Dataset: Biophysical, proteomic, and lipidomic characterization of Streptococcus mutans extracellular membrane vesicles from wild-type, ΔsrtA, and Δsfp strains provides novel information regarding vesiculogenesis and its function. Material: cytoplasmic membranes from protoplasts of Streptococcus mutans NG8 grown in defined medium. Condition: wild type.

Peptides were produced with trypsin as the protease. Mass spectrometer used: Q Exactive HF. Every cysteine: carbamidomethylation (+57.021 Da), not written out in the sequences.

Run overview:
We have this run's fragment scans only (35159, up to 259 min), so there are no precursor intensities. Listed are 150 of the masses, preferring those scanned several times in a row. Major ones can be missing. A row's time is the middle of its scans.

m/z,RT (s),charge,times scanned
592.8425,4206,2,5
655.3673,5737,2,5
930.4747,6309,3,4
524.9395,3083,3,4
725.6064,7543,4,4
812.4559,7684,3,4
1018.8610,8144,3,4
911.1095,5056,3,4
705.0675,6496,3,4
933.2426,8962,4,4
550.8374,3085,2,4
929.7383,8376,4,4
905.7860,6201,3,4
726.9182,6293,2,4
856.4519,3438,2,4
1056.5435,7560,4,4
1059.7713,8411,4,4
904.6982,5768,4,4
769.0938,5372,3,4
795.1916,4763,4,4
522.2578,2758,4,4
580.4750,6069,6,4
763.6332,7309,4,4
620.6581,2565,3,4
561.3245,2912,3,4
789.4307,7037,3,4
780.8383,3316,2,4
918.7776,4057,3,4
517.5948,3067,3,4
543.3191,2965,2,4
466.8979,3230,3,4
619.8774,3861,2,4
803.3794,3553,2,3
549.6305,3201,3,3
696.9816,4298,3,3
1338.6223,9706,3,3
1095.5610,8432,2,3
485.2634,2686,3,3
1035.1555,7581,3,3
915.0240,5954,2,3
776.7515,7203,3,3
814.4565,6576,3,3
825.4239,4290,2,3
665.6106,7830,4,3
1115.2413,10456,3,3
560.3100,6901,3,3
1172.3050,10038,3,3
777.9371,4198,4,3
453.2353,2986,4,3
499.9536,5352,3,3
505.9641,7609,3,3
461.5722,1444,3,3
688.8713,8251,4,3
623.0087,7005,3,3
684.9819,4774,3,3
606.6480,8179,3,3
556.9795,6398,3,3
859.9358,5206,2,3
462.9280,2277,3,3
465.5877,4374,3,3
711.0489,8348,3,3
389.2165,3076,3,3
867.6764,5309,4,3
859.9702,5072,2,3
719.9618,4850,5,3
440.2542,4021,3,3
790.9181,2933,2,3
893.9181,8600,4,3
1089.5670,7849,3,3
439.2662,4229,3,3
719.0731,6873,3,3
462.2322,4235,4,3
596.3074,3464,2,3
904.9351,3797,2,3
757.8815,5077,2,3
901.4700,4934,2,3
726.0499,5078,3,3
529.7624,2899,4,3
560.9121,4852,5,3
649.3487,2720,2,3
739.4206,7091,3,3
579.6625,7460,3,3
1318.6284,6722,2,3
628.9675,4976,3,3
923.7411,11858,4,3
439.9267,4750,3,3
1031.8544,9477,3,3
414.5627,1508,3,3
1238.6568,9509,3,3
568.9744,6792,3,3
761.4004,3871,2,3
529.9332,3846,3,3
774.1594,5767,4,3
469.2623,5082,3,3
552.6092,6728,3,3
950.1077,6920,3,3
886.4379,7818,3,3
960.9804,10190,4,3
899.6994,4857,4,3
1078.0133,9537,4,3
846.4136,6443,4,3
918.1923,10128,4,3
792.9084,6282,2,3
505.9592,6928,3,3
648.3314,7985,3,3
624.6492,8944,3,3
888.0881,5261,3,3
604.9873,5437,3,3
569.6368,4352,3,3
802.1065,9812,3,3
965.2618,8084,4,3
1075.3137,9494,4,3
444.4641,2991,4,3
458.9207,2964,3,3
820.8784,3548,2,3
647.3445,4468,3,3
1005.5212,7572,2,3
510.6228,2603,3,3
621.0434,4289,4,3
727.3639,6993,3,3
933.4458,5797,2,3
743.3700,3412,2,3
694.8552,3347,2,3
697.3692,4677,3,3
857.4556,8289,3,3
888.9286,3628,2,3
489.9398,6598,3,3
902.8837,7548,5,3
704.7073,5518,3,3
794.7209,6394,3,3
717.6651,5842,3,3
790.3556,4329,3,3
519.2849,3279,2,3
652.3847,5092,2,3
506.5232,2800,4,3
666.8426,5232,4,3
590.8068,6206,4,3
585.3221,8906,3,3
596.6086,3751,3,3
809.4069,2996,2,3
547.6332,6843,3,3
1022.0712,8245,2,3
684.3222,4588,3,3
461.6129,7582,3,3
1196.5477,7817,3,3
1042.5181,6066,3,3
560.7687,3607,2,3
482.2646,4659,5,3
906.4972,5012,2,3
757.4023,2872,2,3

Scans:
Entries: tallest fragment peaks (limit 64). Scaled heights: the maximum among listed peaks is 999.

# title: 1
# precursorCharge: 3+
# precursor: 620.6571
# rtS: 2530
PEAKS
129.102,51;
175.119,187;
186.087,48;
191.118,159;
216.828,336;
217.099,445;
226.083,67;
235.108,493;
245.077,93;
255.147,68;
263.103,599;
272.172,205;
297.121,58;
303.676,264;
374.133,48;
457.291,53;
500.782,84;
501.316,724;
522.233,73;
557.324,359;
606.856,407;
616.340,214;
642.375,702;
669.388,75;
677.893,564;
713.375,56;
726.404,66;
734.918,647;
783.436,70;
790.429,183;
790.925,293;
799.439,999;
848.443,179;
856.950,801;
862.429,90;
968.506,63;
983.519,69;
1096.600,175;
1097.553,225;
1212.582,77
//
Assignments: y1 at 175.119, int(NA) at 186.087, a2 at 235.108, int(DE) at 245.077, y2-NH3 at 255.147, b2 at 263.103, y2 at 272.172, b3-H2O at 374.133, y8^2 at 500.782, y4 at 501.316, y9^2 at 557.324, y10^2 at 606.856, y5 at 616.340, y11^2 at 642.375, y12-NH3^2 at 669.388, y12^2 at 677.893, y13-NH3^2 at 726.404, y13^2 at 734.918, y14-H2O^2 at 790.429, y14-NH3^2 at 790.925, y14^2 at 799.439, y15-NH3^2 at 848.443, y15^2 at 856.950, y8-NH3 at 983.519, y9-NH3 at 1096.600
Assignment: FDENAAVIIRDDKTPR [99%]

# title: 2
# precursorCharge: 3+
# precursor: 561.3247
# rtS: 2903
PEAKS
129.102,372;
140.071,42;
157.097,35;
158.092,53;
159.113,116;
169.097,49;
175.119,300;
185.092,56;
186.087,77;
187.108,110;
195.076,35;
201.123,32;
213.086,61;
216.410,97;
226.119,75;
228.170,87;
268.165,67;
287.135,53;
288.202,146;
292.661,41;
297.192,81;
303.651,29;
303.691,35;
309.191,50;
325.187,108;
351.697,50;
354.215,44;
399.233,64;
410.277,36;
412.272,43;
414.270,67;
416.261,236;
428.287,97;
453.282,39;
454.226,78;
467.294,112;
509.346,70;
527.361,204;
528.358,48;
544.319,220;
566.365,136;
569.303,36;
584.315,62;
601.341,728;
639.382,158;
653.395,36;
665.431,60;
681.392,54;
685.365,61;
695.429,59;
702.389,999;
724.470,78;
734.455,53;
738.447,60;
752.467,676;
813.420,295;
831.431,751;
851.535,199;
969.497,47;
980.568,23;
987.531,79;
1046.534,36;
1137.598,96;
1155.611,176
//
Assignments: int(GV-CO) at 129.102, int(GV) at 157.097, y1-NH3 at 158.092, a2 at 159.113, b2-H2O at 169.097, y1 at 175.119, int(GQ) at 186.087, b2 at 187.108, int(PAG) at 226.119, int(VK) at 228.170, b3-H2O at 268.165, int(TGQ) at 287.135, y2 at 288.202, y5-NH3^2 at 292.661, int(PAGV) at 325.187, y6^2 at 351.697, y3-NH3 at 399.233, int(KIPA) at 410.277, b4 at 414.270, y3 at 416.261, int(SVKI) at 428.287, int(PAGVE) at 454.226, b5-H2O at 509.346, y4 at 544.319, y11-H2O^2 at 569.303, y5-NH3 at 584.315, y5 at 601.341, y6-NH3 at 685.365, y6 at 702.389, a8 at 724.470, b8-H2O at 734.455, b8 at 752.467, y7-H2O at 813.420, y7 at 831.431, b9 at 851.535, b10 at 980.568, y11-H2O at 1137.598, y11 at 1155.611
Assignment: VSVKIPAGVETGQQIR [99%]

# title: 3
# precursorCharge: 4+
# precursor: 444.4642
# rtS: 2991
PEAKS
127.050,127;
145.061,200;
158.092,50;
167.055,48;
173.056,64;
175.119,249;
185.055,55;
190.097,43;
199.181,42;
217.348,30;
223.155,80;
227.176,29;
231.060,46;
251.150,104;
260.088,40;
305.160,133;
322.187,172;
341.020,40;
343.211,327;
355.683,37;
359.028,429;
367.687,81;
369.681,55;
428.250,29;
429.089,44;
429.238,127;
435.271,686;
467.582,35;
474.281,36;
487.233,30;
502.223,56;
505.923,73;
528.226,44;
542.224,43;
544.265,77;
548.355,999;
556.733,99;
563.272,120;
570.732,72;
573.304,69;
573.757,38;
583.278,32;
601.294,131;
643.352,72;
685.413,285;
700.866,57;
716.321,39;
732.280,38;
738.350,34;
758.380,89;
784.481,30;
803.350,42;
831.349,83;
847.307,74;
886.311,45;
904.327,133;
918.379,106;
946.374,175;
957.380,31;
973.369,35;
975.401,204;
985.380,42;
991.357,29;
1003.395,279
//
Assignments: b2-H2O at 127.050, b2 at 145.061, y1-NH3 at 158.092, int(GD) at 173.056, y1 at 175.119, int(LI-CO) at 199.181, int(HL-CO) at 223.155, int(LI) at 227.176, int(DD) at 231.060, int(HL) at 251.150, b3 at 260.088, y2-NH3 at 305.160, y2 at 322.187, y5^2 at 343.211, y10^3 at 429.238, y3 at 435.271, y11^3 at 467.582, int(ERES) at 502.223, y12^3 at 505.923, y13^3 at 544.265, y4 at 548.355, y14^3 at 563.272, y10^2 at 643.352, y5 at 685.413, y11^2 at 700.866, y12^2 at 758.380, y6 at 784.481, b8-H2O at 886.311, b8 at 904.327, b9 at 991.357
Assignment: SGDDDERESVHLIFR [99%]

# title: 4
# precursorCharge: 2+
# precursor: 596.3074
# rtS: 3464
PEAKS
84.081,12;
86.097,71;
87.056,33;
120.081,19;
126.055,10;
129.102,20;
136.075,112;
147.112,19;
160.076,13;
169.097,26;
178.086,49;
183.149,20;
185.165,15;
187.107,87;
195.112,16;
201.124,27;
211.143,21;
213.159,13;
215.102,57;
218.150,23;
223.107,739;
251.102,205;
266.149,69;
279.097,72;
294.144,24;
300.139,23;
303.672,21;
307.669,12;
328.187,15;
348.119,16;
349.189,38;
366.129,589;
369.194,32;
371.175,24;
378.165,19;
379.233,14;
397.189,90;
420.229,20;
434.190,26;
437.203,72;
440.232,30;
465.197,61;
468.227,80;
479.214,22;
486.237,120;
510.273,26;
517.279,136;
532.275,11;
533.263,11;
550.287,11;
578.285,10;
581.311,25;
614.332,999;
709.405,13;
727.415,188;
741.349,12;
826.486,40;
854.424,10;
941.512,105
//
Assignments: immonium K-NH3 at 84.081, immonium L/I at 86.097, y1-H2O at 129.102, immonium Y at 136.075, y1 at 147.112, int(PA) at 169.097, int(LP-CO) at 183.149, int(VL-CO) at 185.165, int(DV-CO) at 187.107, int(PP) at 195.112, y2-NH3 at 201.124, int(LP) at 211.143, int(VL) at 213.159, int(DV) at 215.102, y2 at 218.150, a2 at 223.107, b2 at 251.102, int(PPA) at 266.149, int(YD) at 279.097, int(PAM) at 300.139, y6^2 at 307.669, int(DVL) at 328.187, b3-H2O at 348.119, y3 at 349.189, b3 at 366.129, int(PAMA) at 371.175, int(YDV) at 378.165, int(LPPA) at 379.233, int(PPAM) at 397.189, y4 at 420.229, a4 at 437.203, b4 at 465.197, int(PPAMA) at 468.227, y5 at 517.279, a5 at 550.287, b5 at 578.285, y6 at 614.332, y7 at 727.415, y8 at 826.486, y9 at 941.512
Assignment: SYDVLPPAMAK [99%]

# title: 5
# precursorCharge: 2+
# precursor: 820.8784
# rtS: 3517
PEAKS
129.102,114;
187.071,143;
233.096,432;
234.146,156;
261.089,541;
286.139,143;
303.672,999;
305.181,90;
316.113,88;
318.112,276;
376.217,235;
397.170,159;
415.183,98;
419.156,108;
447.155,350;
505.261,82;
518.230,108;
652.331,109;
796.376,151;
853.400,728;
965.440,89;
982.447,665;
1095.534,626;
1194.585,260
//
Assignments: y1-H2O at 129.102, int(EG) at 187.071, a2 at 233.096, y2 at 234.146, b2 at 261.089, int(GEV) at 286.139, y3 at 305.181, int(EGE) at 316.113, b3 at 318.112, y4 at 376.217, int(EGEV) at 415.183, a4 at 419.156, b4 at 447.155, y5 at 505.261, y6 at 652.331, y8 at 796.376, y9 at 853.400, y10 at 982.447, y11 at 1095.534, y12 at 1194.585
Assignment: MEGEVLEGGSFEAASK [99%]

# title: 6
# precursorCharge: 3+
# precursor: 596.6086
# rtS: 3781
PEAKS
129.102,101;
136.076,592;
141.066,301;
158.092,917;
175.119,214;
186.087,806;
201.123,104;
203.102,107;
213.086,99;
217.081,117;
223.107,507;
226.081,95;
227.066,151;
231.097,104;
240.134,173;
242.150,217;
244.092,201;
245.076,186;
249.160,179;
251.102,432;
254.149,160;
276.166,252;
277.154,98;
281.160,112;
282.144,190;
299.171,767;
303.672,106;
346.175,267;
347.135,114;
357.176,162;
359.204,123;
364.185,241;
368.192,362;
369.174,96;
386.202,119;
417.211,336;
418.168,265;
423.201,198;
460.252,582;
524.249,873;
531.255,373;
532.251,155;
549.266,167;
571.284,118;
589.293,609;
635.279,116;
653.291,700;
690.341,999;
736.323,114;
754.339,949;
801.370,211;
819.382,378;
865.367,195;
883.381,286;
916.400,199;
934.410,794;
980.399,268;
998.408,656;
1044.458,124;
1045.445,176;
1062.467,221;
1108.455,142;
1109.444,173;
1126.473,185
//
Assignments: immonium Y at 136.076, a2 at 158.092, y1 at 175.119, b2 at 186.087, int(IS) at 201.123, y3-H2O^2 at 203.102, int(ET-H2O) at 213.086, int(DE-CO) at 217.081, int(SY-CO) at 223.107, int(DE-H2O) at 227.066, int(ET) at 231.097, int(LQ) at 242.150, int(QD) at 244.092, int(DE) at 245.076, int(YL-CO) at 249.160, int(SY) at 251.102, y2 at 276.166, int(YL) at 277.154, b3-H2O at 281.160, b3-NH3 at 282.144, b3 at 299.171, int(ISY-H2O) at 346.175, int(LQD) at 357.176, y3-CH4SO at 359.204, int(ISY) at 364.185, b4-H2O at 368.192, b4-NH3 at 369.174, b4 at 386.202, y3 at 423.201, y4-CH4SO at 460.252, y4 at 524.249, b5-H2O at 531.255, b5 at 549.266, y5-CH4SO at 589.293, y5-H2O at 635.279, y5 at 653.291, y6-CH4SO at 690.341, y6-H2O at 736.323, y6 at 754.339, y7-CH4SO at 819.382, y7-H2O at 865.367, y7 at 883.381, y8-CH4SO at 934.410, y8-H2O at 980.399, y8 at 998.408, y9-CH4SO at 1062.467, y9-H2O at 1108.455, y9-NH3 at 1109.444, y9 at 1126.473
Assignment: NAISYLQDETETM[Oxidation]TR [99%]

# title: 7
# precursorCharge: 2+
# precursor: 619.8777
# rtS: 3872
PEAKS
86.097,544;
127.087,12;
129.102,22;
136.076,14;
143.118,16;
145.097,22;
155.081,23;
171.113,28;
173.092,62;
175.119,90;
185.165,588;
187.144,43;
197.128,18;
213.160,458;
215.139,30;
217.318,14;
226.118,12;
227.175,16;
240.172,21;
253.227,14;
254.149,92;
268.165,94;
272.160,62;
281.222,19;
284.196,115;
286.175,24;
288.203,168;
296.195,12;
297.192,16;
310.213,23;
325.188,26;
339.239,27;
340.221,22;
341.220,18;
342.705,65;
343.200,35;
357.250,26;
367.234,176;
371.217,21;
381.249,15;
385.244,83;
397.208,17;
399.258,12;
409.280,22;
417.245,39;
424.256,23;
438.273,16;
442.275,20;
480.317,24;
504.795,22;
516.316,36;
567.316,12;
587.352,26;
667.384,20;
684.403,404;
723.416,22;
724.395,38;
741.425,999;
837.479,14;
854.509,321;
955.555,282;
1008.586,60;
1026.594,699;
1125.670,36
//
Assignments: immonium L/I at 86.097, int(GP-CO) at 127.087, int(VA-CO) at 143.118, int(AT-CO) at 145.097, int(GP) at 155.081, int(VA) at 171.113, int(AT) at 173.092, y1 at 175.119, a2 at 185.165, int(TL-CO) at 187.144, int(TL-H2O) at 197.128, b2 at 213.160, int(TL) at 215.139, int(GPA) at 226.118, int(VAT-H2O) at 254.149, int(LGP) at 268.165, int(VAT) at 272.160, b3 at 284.196, int(ATL) at 286.175, y2 at 288.203, int(GPAV) at 325.188, y6^2 at 342.705, int(ATLG) at 343.200, a4 at 357.250, b4-H2O at 367.234, y7^2 at 371.217, b4 at 385.244, int(PAVE) at 397.208, y3 at 417.245, b5-H2O at 480.317, y10-H2O^2 at 504.795, y4 at 516.316, y5 at 587.352, y6 at 684.403, y7-H2O at 723.416, y7-NH3 at 724.395, y7 at 741.425, y8-NH3 at 837.479, y8 at 854.509, y9 at 955.555, y10-H2O at 1008.586, y10 at 1026.594, y11 at 1125.670
Assignment: IVATLGPAVEIR [99%]

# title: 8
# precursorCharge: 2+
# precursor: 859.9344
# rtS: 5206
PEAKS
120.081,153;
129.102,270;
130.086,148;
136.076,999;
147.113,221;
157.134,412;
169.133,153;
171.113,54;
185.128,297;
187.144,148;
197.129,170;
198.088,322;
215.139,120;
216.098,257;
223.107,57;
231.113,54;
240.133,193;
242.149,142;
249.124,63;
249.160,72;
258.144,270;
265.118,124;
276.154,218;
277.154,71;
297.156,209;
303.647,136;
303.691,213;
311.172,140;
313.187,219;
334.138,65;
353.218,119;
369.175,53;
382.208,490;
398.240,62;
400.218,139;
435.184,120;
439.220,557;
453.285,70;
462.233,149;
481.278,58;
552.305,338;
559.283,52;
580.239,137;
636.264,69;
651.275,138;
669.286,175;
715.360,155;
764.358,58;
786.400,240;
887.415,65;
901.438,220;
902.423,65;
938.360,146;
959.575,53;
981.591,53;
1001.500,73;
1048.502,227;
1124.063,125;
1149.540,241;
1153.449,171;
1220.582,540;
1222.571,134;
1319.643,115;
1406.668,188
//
Assignments: immonium F at 120.081, y1-H2O at 129.102, y1-NH3 at 130.086, immonium Y at 136.076, y1 at 147.113, a2 at 157.134, int(VA) at 171.113, b2 at 185.128, int(QS-H2O) at 198.088, int(QS) at 216.098, int(TF-H2O) at 231.113, int(LQ) at 242.149, int(TF) at 249.124, int(YI-CO) at 249.160, y2-H2O at 258.144, y2 at 276.154, int(YI) at 277.154, b3 at 313.187, int(FDA) at 334.138, b4-H2O at 382.208, b4 at 400.218, int(ATFD) at 435.184, y3 at 439.220, b5-H2O at 481.278, y4 at 552.305, y5 at 715.360, y6 at 786.400, y7 at 901.438, y8 at 1048.502, y9 at 1149.540, y10 at 1220.582, y11 at 1319.643, y12 at 1406.668
Assignment: ALQSVATFDAYIYEK [99%]

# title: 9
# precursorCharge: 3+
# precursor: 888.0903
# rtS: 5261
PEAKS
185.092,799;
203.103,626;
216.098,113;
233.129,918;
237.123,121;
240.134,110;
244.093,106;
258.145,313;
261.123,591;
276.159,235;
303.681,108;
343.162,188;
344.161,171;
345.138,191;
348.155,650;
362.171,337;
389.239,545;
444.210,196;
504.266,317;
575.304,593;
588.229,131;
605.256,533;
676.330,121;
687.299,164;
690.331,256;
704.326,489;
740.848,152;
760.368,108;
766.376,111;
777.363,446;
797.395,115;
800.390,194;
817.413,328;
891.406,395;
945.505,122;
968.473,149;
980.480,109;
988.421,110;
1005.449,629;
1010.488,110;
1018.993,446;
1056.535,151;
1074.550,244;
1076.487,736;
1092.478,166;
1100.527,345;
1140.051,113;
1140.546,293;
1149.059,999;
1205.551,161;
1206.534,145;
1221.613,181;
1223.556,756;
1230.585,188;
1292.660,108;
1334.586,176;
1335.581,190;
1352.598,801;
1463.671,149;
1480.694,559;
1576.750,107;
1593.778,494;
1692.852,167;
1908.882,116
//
Assignments: b2-H2O at 185.092, b2 at 203.103, int(TN) at 216.098, int(YP-CO) at 233.129, int(NE) at 244.093, y2-H2O at 258.145, int(YP) at 261.123, y2 at 276.159, int(NEV) at 343.162, int(TYP-H2O) at 344.161, int(TNE) at 345.138, b3-H2O at 348.155, int(TYP) at 362.171, y3 at 389.239, int(TNEV) at 444.210, y4 at 504.266, y5 at 575.304, int(PYTNE) at 605.256, y6 at 690.331, int(PYTNEV) at 704.326, y13^2 at 740.848, y20^3 at 766.376, y7 at 777.363, y14^2 at 797.395, y8 at 891.406, y17^2 at 968.473, y9-NH3 at 988.421, y9 at 1005.449, y18-NH3^2 at 1010.488, y18^2 at 1018.993, y10 at 1076.487, y19^2 at 1100.527, y20-H2O^2 at 1140.051, y20-NH3^2 at 1140.546, y20^2 at 1149.059, y11-H2O at 1205.551, y11-NH3 at 1206.534, y11 at 1223.556, y21^2 at 1230.585, b11-H2O at 1292.660, y12-H2O at 1334.586, y12-NH3 at 1335.581, y12 at 1352.598, y13-NH3 at 1463.671, y13 at 1480.694, y14-NH3 at 1576.750, y14 at 1593.778, y15 at 1692.852
Assignment: TTYPYTNEVLKEFANNSDADLEK [99%]

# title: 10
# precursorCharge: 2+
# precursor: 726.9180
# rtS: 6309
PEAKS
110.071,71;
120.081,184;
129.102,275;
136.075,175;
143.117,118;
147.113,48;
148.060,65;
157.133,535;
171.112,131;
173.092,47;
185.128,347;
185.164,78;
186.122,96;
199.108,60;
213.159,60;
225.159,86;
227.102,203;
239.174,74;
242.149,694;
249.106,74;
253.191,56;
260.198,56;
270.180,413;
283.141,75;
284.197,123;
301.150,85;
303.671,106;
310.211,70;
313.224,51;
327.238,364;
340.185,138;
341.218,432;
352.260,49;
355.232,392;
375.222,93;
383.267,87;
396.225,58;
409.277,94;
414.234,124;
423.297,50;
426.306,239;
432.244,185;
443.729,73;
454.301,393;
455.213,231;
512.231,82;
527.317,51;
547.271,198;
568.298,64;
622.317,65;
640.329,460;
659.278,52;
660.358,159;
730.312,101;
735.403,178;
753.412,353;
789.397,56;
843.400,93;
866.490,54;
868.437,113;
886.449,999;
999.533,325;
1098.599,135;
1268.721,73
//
Assignments: immonium H at 110.071, immonium F at 120.081, y1-H2O at 129.102, y1 at 147.113, b2 at 242.149, a3 at 313.224, b3 at 341.218, a4 at 426.306, b4 at 454.301, y10 at 999.533
Assignment: QLVIVHGGGFAINK [90%]

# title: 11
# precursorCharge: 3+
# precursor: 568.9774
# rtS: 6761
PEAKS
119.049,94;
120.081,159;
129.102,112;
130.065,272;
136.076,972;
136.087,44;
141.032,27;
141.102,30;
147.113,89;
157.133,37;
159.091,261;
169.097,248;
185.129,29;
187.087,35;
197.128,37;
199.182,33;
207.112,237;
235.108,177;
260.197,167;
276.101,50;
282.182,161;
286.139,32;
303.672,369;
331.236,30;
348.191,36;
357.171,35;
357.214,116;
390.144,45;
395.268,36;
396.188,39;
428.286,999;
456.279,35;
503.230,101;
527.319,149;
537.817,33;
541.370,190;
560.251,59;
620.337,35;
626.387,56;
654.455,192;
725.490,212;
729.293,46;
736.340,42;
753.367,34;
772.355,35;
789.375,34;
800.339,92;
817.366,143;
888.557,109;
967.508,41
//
Assignments: y1-H2O at 129.102, immonium Y at 136.076, int(PA-CO) at 141.102, y1 at 147.113, int(AL-CO) at 157.133, immonium W at 159.091, int(PA) at 169.097, int(AL) at 185.129, int(AY-CO) at 207.112, int(AY) at 235.108, y2 at 260.197, b2 at 276.101, int(IPA) at 282.182, y3 at 331.236, int(YAL) at 348.191, b3 at 390.144, int(ALIP) at 395.268, y4 at 428.286, b4 at 503.230, y5 at 541.370, b5 at 560.251, y6 at 654.455, y7 at 725.490, b7-CH4SO at 753.367, a7 at 789.375, b7-NH3 at 800.339, b7 at 817.366, y8 at 888.557
Assignment: M[Oxidation]QNLGWAYALIPAIK [99%]

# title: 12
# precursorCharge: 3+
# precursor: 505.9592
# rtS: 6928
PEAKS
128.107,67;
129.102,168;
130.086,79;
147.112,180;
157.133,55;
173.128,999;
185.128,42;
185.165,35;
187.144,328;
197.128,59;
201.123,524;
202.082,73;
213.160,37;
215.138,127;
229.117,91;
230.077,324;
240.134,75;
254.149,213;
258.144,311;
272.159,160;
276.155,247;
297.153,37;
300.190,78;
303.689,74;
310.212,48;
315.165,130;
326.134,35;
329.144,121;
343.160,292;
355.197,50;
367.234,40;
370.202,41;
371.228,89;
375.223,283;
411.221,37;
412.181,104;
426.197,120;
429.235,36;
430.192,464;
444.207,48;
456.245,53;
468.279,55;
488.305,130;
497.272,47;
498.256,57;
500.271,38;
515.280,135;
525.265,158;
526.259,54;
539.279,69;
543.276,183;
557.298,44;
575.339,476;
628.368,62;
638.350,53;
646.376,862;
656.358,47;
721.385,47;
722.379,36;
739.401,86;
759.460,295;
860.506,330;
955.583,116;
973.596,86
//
Assignments: y1-H2O at 129.102, y1-NH3 at 130.086, y1 at 147.112, int(LA-CO) at 157.133, a2 at 173.128, int(LA) at 185.128, int(LV-CO) at 185.165, int(LT-CO) at 187.144, int(LT-H2O) at 197.128, b2 at 201.123, int(ND-CO) at 202.082, int(LV) at 213.160, int(LT) at 215.138, int(DI) at 229.117, int(ND) at 230.077, int(LAS-H2O) at 254.149, y2-H2O at 258.144, int(LAS) at 272.159, y2 at 276.155, b3-H2O at 297.153, int(SLV) at 300.190, b3 at 315.165, int(VND) at 329.144, int(NDI) at 343.160, y7-H2O^2 at 371.228, y3 at 375.223, b4-H2O at 412.181, int(SLVE) at 429.235, b4 at 430.192, int(NDIL) at 456.245, y4 at 488.305, a5 at 515.280, b5-H2O at 525.265, b5 at 543.276, y5 at 575.339, y6-H2O at 628.368, b6-H2O at 638.350, y6 at 646.376, b6 at 656.358, b7-H2O at 739.401, y7 at 759.460, y8 at 860.506, y9-H2O at 955.583, y9 at 973.596
Assignment: TVNDILTLASLVEK [99%]

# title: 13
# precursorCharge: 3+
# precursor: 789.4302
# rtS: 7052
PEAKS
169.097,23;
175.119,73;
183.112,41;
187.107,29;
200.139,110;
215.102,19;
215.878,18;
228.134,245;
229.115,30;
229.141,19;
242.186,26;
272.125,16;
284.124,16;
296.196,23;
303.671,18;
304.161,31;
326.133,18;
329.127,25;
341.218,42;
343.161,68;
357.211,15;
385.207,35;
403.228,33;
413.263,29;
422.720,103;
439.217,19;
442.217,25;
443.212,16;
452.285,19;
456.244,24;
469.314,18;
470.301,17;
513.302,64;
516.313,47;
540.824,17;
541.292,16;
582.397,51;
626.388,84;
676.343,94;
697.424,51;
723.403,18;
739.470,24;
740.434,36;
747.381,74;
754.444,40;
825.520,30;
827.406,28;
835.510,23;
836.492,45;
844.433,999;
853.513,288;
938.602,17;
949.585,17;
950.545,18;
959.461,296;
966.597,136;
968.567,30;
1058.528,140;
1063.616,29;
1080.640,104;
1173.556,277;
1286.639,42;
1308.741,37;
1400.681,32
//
Assignments: int(PA) at 169.097, y1 at 175.119, int(DV-CO) at 187.107, a2 at 200.139, int(DV) at 215.102, b2 at 228.134, int(LK) at 242.186, int(DGV) at 272.125, int(DPA) at 284.124, y2 at 304.161, int(PAC) at 329.127, b3 at 341.218, int(NID) at 343.161, int(KLD) at 357.211, int(LDGV) at 385.207, y3 at 403.228, y7^2 at 422.720, int(IDVD) at 443.212, b4-NH3 at 452.285, int(INID) at 456.244, b4 at 469.314, y4 at 516.313, b10^2 at 540.824, b5 at 582.397, y5 at 676.343, b6 at 697.424, y6 at 747.381, b7 at 754.444, a8 at 825.520, y7-NH3 at 827.406, b8-H2O at 835.510, b8-NH3 at 836.492, y7 at 844.433, b8 at 853.513, a9 at 938.602, y8 at 959.461, b9 at 966.597, y9 at 1058.528, b10-NH3 at 1063.616, b10 at 1080.640, y10 at 1173.556, y11 at 1286.639, b12 at 1308.741, y12 at 1400.681
Assignment: LNLKLDGVINIDVDPACLVER [99%]

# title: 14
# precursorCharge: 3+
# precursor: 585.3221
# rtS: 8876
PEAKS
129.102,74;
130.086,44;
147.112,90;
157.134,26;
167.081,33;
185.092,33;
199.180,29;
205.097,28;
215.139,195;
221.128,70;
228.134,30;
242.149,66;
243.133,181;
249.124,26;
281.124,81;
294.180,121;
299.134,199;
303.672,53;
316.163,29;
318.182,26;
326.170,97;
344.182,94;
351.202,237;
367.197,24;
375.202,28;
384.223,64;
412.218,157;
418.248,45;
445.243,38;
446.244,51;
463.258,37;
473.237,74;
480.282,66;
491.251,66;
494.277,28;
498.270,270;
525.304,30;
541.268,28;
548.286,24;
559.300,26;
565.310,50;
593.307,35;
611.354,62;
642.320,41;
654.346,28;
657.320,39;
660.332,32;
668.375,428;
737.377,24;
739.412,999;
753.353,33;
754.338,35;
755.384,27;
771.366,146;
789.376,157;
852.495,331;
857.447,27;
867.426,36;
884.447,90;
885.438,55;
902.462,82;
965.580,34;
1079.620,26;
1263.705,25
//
Assignments: y1-H2O at 129.102, y1-NH3 at 130.086, y1 at 147.112, int(PS-H2O) at 167.081, int(PS) at 185.092, int(FG) at 205.097, a2 at 215.139, int(TF-CO) at 221.128, int(NL) at 228.134, int(IAG) at 242.149, b2 at 243.133, int(TF) at 249.124, int(PSN-H2O) at 281.124, y2 at 294.180, int(PSN) at 299.134, int(GLF) at 318.182, b3-H2O at 326.170, b3 at 344.182, y3 at 351.202, int(GLFG) at 375.202, int(PSNL) at 412.218, b4-H2O at 473.237, b4 at 491.251, y4 at 498.270, int(PSNLI) at 525.304, y5 at 611.354, b6-H2O at 657.320, y6 at 668.375, y7 at 739.412, b7-H2O at 771.366, b7 at 789.376, y8 at 852.495, b8-H2O at 884.447, b8-NH3 at 885.438, b8 at 902.462, y9 at 965.580, y10 at 1079.620, y12 at 1263.705
Assignment: LETFPSNLIAGLFGFK [99%]

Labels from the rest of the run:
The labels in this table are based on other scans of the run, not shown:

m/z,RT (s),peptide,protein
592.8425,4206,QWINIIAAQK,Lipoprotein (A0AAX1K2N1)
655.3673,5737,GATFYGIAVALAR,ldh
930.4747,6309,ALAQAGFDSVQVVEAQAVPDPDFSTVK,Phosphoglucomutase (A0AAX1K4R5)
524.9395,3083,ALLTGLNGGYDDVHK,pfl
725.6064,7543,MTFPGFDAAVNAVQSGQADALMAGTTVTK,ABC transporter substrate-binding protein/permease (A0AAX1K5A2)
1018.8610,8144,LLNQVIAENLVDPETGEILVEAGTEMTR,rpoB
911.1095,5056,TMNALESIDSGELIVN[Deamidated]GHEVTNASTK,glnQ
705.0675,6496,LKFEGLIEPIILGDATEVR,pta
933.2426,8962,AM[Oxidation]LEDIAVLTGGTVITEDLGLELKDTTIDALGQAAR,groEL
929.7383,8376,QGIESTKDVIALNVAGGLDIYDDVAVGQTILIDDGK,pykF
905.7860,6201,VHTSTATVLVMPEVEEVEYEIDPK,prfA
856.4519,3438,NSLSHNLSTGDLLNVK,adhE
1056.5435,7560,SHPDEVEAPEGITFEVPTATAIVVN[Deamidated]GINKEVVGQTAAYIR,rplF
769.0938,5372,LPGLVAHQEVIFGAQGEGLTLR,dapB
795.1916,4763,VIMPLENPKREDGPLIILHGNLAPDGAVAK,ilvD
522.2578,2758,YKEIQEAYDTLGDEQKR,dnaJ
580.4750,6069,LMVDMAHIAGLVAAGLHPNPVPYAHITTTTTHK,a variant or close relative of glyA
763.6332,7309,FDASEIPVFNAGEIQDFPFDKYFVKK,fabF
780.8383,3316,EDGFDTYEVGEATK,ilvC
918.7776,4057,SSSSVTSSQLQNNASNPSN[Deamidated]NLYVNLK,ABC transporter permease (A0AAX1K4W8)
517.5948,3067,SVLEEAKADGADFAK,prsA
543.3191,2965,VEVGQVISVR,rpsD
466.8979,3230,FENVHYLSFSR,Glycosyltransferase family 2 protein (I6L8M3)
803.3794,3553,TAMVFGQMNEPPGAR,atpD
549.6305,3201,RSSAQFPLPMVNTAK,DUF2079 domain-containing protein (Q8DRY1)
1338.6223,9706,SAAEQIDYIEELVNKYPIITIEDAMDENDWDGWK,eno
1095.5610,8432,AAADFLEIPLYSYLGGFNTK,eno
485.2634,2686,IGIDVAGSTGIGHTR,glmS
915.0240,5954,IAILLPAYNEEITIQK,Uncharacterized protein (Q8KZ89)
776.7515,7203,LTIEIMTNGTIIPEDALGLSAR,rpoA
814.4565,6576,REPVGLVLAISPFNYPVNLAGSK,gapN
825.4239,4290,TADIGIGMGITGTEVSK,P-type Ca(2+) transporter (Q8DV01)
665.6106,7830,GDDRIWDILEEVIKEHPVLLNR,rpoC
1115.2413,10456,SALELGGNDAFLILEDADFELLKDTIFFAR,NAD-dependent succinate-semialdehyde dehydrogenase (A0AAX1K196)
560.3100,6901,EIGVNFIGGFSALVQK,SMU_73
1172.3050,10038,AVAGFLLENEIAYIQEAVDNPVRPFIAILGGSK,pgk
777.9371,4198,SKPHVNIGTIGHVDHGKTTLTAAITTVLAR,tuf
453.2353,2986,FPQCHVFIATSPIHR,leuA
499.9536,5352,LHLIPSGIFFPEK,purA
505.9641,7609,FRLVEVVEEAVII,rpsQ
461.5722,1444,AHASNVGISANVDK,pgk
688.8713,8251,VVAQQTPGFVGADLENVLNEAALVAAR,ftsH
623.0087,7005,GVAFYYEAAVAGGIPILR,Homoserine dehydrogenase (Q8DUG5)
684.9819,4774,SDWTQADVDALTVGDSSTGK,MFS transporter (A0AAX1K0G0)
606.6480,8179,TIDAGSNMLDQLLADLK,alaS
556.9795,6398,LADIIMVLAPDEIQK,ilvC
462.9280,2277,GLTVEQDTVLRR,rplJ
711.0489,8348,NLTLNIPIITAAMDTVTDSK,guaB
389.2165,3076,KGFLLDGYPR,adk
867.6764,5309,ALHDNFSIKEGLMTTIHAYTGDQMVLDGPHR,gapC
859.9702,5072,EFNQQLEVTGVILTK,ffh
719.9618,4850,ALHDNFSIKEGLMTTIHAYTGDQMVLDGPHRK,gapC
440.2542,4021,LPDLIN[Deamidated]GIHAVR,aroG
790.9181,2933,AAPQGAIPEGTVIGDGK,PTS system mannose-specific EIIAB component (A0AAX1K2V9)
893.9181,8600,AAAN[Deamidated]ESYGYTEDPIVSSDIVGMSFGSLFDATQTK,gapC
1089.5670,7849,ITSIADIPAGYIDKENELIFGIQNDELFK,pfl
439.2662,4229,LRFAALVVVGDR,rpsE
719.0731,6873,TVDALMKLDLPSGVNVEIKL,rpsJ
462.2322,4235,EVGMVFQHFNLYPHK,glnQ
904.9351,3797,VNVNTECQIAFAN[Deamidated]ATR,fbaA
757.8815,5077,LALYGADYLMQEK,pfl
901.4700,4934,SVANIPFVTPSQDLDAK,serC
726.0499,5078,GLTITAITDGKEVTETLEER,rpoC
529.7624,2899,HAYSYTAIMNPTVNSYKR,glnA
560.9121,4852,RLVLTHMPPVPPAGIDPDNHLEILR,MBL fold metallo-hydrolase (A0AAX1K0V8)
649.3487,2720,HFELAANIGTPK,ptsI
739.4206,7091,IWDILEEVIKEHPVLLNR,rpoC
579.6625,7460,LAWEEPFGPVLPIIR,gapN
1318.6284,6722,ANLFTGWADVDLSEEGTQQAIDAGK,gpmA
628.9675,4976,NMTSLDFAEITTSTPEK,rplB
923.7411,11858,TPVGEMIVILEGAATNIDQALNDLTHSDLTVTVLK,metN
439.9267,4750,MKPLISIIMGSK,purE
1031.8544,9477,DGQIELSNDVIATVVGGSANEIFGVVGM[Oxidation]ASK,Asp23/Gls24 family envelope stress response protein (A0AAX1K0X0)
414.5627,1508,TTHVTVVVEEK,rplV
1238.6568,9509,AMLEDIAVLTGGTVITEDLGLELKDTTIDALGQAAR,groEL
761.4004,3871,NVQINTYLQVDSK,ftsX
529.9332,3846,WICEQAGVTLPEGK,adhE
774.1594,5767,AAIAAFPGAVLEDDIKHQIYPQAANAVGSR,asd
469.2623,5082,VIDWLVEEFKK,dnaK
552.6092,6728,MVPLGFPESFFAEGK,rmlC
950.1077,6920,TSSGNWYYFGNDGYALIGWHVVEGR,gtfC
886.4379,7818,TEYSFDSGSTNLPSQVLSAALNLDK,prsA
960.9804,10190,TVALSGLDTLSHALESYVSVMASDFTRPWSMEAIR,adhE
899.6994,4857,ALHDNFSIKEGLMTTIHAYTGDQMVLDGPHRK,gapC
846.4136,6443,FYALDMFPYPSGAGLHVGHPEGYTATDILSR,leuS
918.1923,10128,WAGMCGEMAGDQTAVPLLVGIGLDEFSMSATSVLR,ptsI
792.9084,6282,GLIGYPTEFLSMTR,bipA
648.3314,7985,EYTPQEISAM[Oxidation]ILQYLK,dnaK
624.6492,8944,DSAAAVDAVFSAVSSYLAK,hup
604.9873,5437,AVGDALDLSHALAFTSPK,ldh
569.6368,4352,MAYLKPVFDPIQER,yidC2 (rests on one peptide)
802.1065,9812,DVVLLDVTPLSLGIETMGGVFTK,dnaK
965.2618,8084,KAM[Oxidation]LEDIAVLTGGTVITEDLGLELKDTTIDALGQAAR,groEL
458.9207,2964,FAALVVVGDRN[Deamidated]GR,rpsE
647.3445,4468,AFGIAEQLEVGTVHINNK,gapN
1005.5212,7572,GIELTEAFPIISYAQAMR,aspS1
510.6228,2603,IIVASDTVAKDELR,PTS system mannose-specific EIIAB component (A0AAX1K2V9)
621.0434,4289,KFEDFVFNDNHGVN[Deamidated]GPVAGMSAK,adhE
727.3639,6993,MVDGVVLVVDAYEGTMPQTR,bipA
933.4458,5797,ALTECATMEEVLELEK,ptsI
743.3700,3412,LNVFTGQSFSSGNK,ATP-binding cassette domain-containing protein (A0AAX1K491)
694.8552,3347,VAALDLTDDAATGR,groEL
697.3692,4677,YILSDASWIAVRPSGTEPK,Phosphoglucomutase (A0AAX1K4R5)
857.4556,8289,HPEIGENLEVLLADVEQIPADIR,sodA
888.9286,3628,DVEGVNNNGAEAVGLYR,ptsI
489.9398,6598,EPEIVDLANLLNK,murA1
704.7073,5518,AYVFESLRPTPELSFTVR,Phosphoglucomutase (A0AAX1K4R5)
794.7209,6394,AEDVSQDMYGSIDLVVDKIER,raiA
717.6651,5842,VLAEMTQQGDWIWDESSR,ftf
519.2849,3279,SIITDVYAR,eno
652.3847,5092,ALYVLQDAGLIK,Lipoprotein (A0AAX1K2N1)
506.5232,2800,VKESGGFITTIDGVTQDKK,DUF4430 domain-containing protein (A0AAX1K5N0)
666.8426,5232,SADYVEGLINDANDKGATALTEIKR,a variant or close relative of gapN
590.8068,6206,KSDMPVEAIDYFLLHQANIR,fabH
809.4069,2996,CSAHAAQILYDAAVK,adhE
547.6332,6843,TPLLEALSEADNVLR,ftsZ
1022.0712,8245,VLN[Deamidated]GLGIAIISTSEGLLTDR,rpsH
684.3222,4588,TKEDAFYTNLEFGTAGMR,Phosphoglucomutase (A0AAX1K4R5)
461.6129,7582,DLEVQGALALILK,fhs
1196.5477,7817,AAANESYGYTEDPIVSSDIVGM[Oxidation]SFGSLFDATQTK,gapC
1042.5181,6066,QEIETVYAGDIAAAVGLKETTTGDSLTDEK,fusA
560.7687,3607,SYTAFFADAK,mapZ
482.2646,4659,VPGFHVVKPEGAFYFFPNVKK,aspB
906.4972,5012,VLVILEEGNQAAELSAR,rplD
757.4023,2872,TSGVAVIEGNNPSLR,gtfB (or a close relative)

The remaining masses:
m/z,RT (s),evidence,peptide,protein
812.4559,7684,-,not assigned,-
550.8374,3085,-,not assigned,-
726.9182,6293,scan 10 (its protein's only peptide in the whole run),QLVIVHGGGFAINK,argB (rests on one peptide)
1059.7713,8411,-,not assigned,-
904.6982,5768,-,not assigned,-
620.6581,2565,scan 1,FDENAAVIIRDDKTPR,rplN
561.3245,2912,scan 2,VSVKIPAGVETGQQIR,dnaJ
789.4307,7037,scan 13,LNLKLDGVINIDVDPACLVER,adk
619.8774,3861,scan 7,IVATLGPAVEIR,pykF
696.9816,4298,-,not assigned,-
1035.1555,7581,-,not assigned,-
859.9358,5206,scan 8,ALQSVATFDAYIYEK,Universal stress protein (A0AAX1K329)
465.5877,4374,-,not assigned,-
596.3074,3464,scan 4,SYDVLPPAMAK,gpmA
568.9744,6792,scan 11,M[Oxidation]QNLGWAYALIPAIK,PTS mannose/fructose/sorbose transporter family subunit IID (A0AAX1K2R3)
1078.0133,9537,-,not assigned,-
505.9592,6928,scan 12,TVNDILTLASLVEK,mltG
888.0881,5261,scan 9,TTYPYTNEVLKEFANNSDADLEK,NAD-dependent succinate-semialdehyde dehydrogenase (A0AAX1K196)
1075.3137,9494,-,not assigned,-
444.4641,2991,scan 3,SGDDDERESVHLIFR,MFS transporter (A0AAX1K0G0)
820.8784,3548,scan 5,MEGEVLEGGSFEAASK,gapN
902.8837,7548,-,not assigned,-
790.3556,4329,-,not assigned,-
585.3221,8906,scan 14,LETFPSNLIAGLFGFK,lemA
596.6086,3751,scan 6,NAISYLQDETETM[Oxidation]TR,adhE

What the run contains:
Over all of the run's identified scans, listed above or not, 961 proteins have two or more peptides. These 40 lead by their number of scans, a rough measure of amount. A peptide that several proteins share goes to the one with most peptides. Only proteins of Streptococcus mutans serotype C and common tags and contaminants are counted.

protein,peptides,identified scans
"Glyceraldehyde-3-phosphate dehydrogenase (gapC, Q8DVV3)",47,1121
"Enolase (eno, Q8DTS9)",42,988
"Aldehyde-alcohol dehydrogenase (adhE, A0AAX1K2M4)",71,666
"Elongation factor Tu (tuf, P72483)",31,383
"DNA-directed RNA polymerase subunit beta' (rpoC, Q8DS47)",81,324
"Elongation factor G (fusA, Q8DVV4)",49,298
"Chaperonin GroEL (groEL, Q8CWW6)",41,263
"Formate acetyltransferase (pfl, Q59934)",52,259
"2,3-bisphosphoglycerate-dependent phosphoglycerate mutase (gpmA, P59161)",24,251
"Phosphoenolpyruvate-protein phosphotransferase (ptsI, P45595)",40,249
"Phosphoglycerate kinase (pgk, Q8DVV2)",41,224
"Pyruvate kinase (pykF, Q8DTX7)",34,220
"L-lactate dehydrogenase (ldh, P26283)",21,210
"DNA-directed RNA polymerase subunit beta (rpoB, Q8DS46)",55,207
"Glucose-6-phosphate isomerase (pgi, Q9X670)",34,197
"Glucosyltransferase-I (gtfB, P08987)",59,186
"Triosephosphate isomerase (tpiA, P72484)",15,180
"Phosphoglucomutase (IGS65_002860, A0AAX1K4R5)",42,162
"Phenylalanine--tRNA ligase beta subunit (pheT, Q8CWX2)",40,155
"Phosphoenolpyruvate carboxylase (ppc, Q8DV10)",47,149
"NADP-dependent glyceraldehyde-3-phosphate dehydrogenase (gapN, Q59931)",30,144
"ATP-dependent zinc metalloprotease FtsH (ftsH, Q8DWM7)",34,140
"Ketol-acid reductoisomerase (NADP(+)) (ilvC, Q8DW43)",24,135
"ATP synthase subunit beta (atpD, P95789)",38,128
"Small ribosomal subunit protein uS2 (rpsB, Q8DS11)",21,127
"3-oxoacyl-[acyl-carrier-protein] synthase 2 (fabF, A0AAX1K2D4)",25,126
"Isoleucine--tRNA ligase (ileS, Q8DVD3)",42,120
"Adenylate kinase (adk, Q8DS33)",22,114
"Probable nitronate monooxygenase (fabK, A0AAX1K2D7)",17,114
"D-3-phosphoglycerate dehydrogenase (IGS65_000500, A0AAX1K2S6)",29,104
"Protein translocase subunit SecA (secA, Q8DSF0)",35,103
"Serine protease HtrA (htrA, Q8DRQ6)",25,103
"Fructose-bisphosphate aldolase (fbaA, Q8DWG0)",16,100
"Dihydroxy-acid dehydratase (ilvD, Q8DRT7)",24,98
"BMP family protein (lpp, Q4U3W7)",20,98
"ATP-dependent 6-phosphofructokinase (pfkA, Q8DTX6)",16,98
"Ribonucleoside-diphosphate reductase (SMU_668c, Q8DV42)",44,97
"Glutamine synthetase (glnA, Q8DVU9)",28,96
"Formate--tetrahydrofolate ligase (fhs, Q59925)",24,95
"Large ribosomal subunit protein uL5 (rplE, Q8DS25)",16,95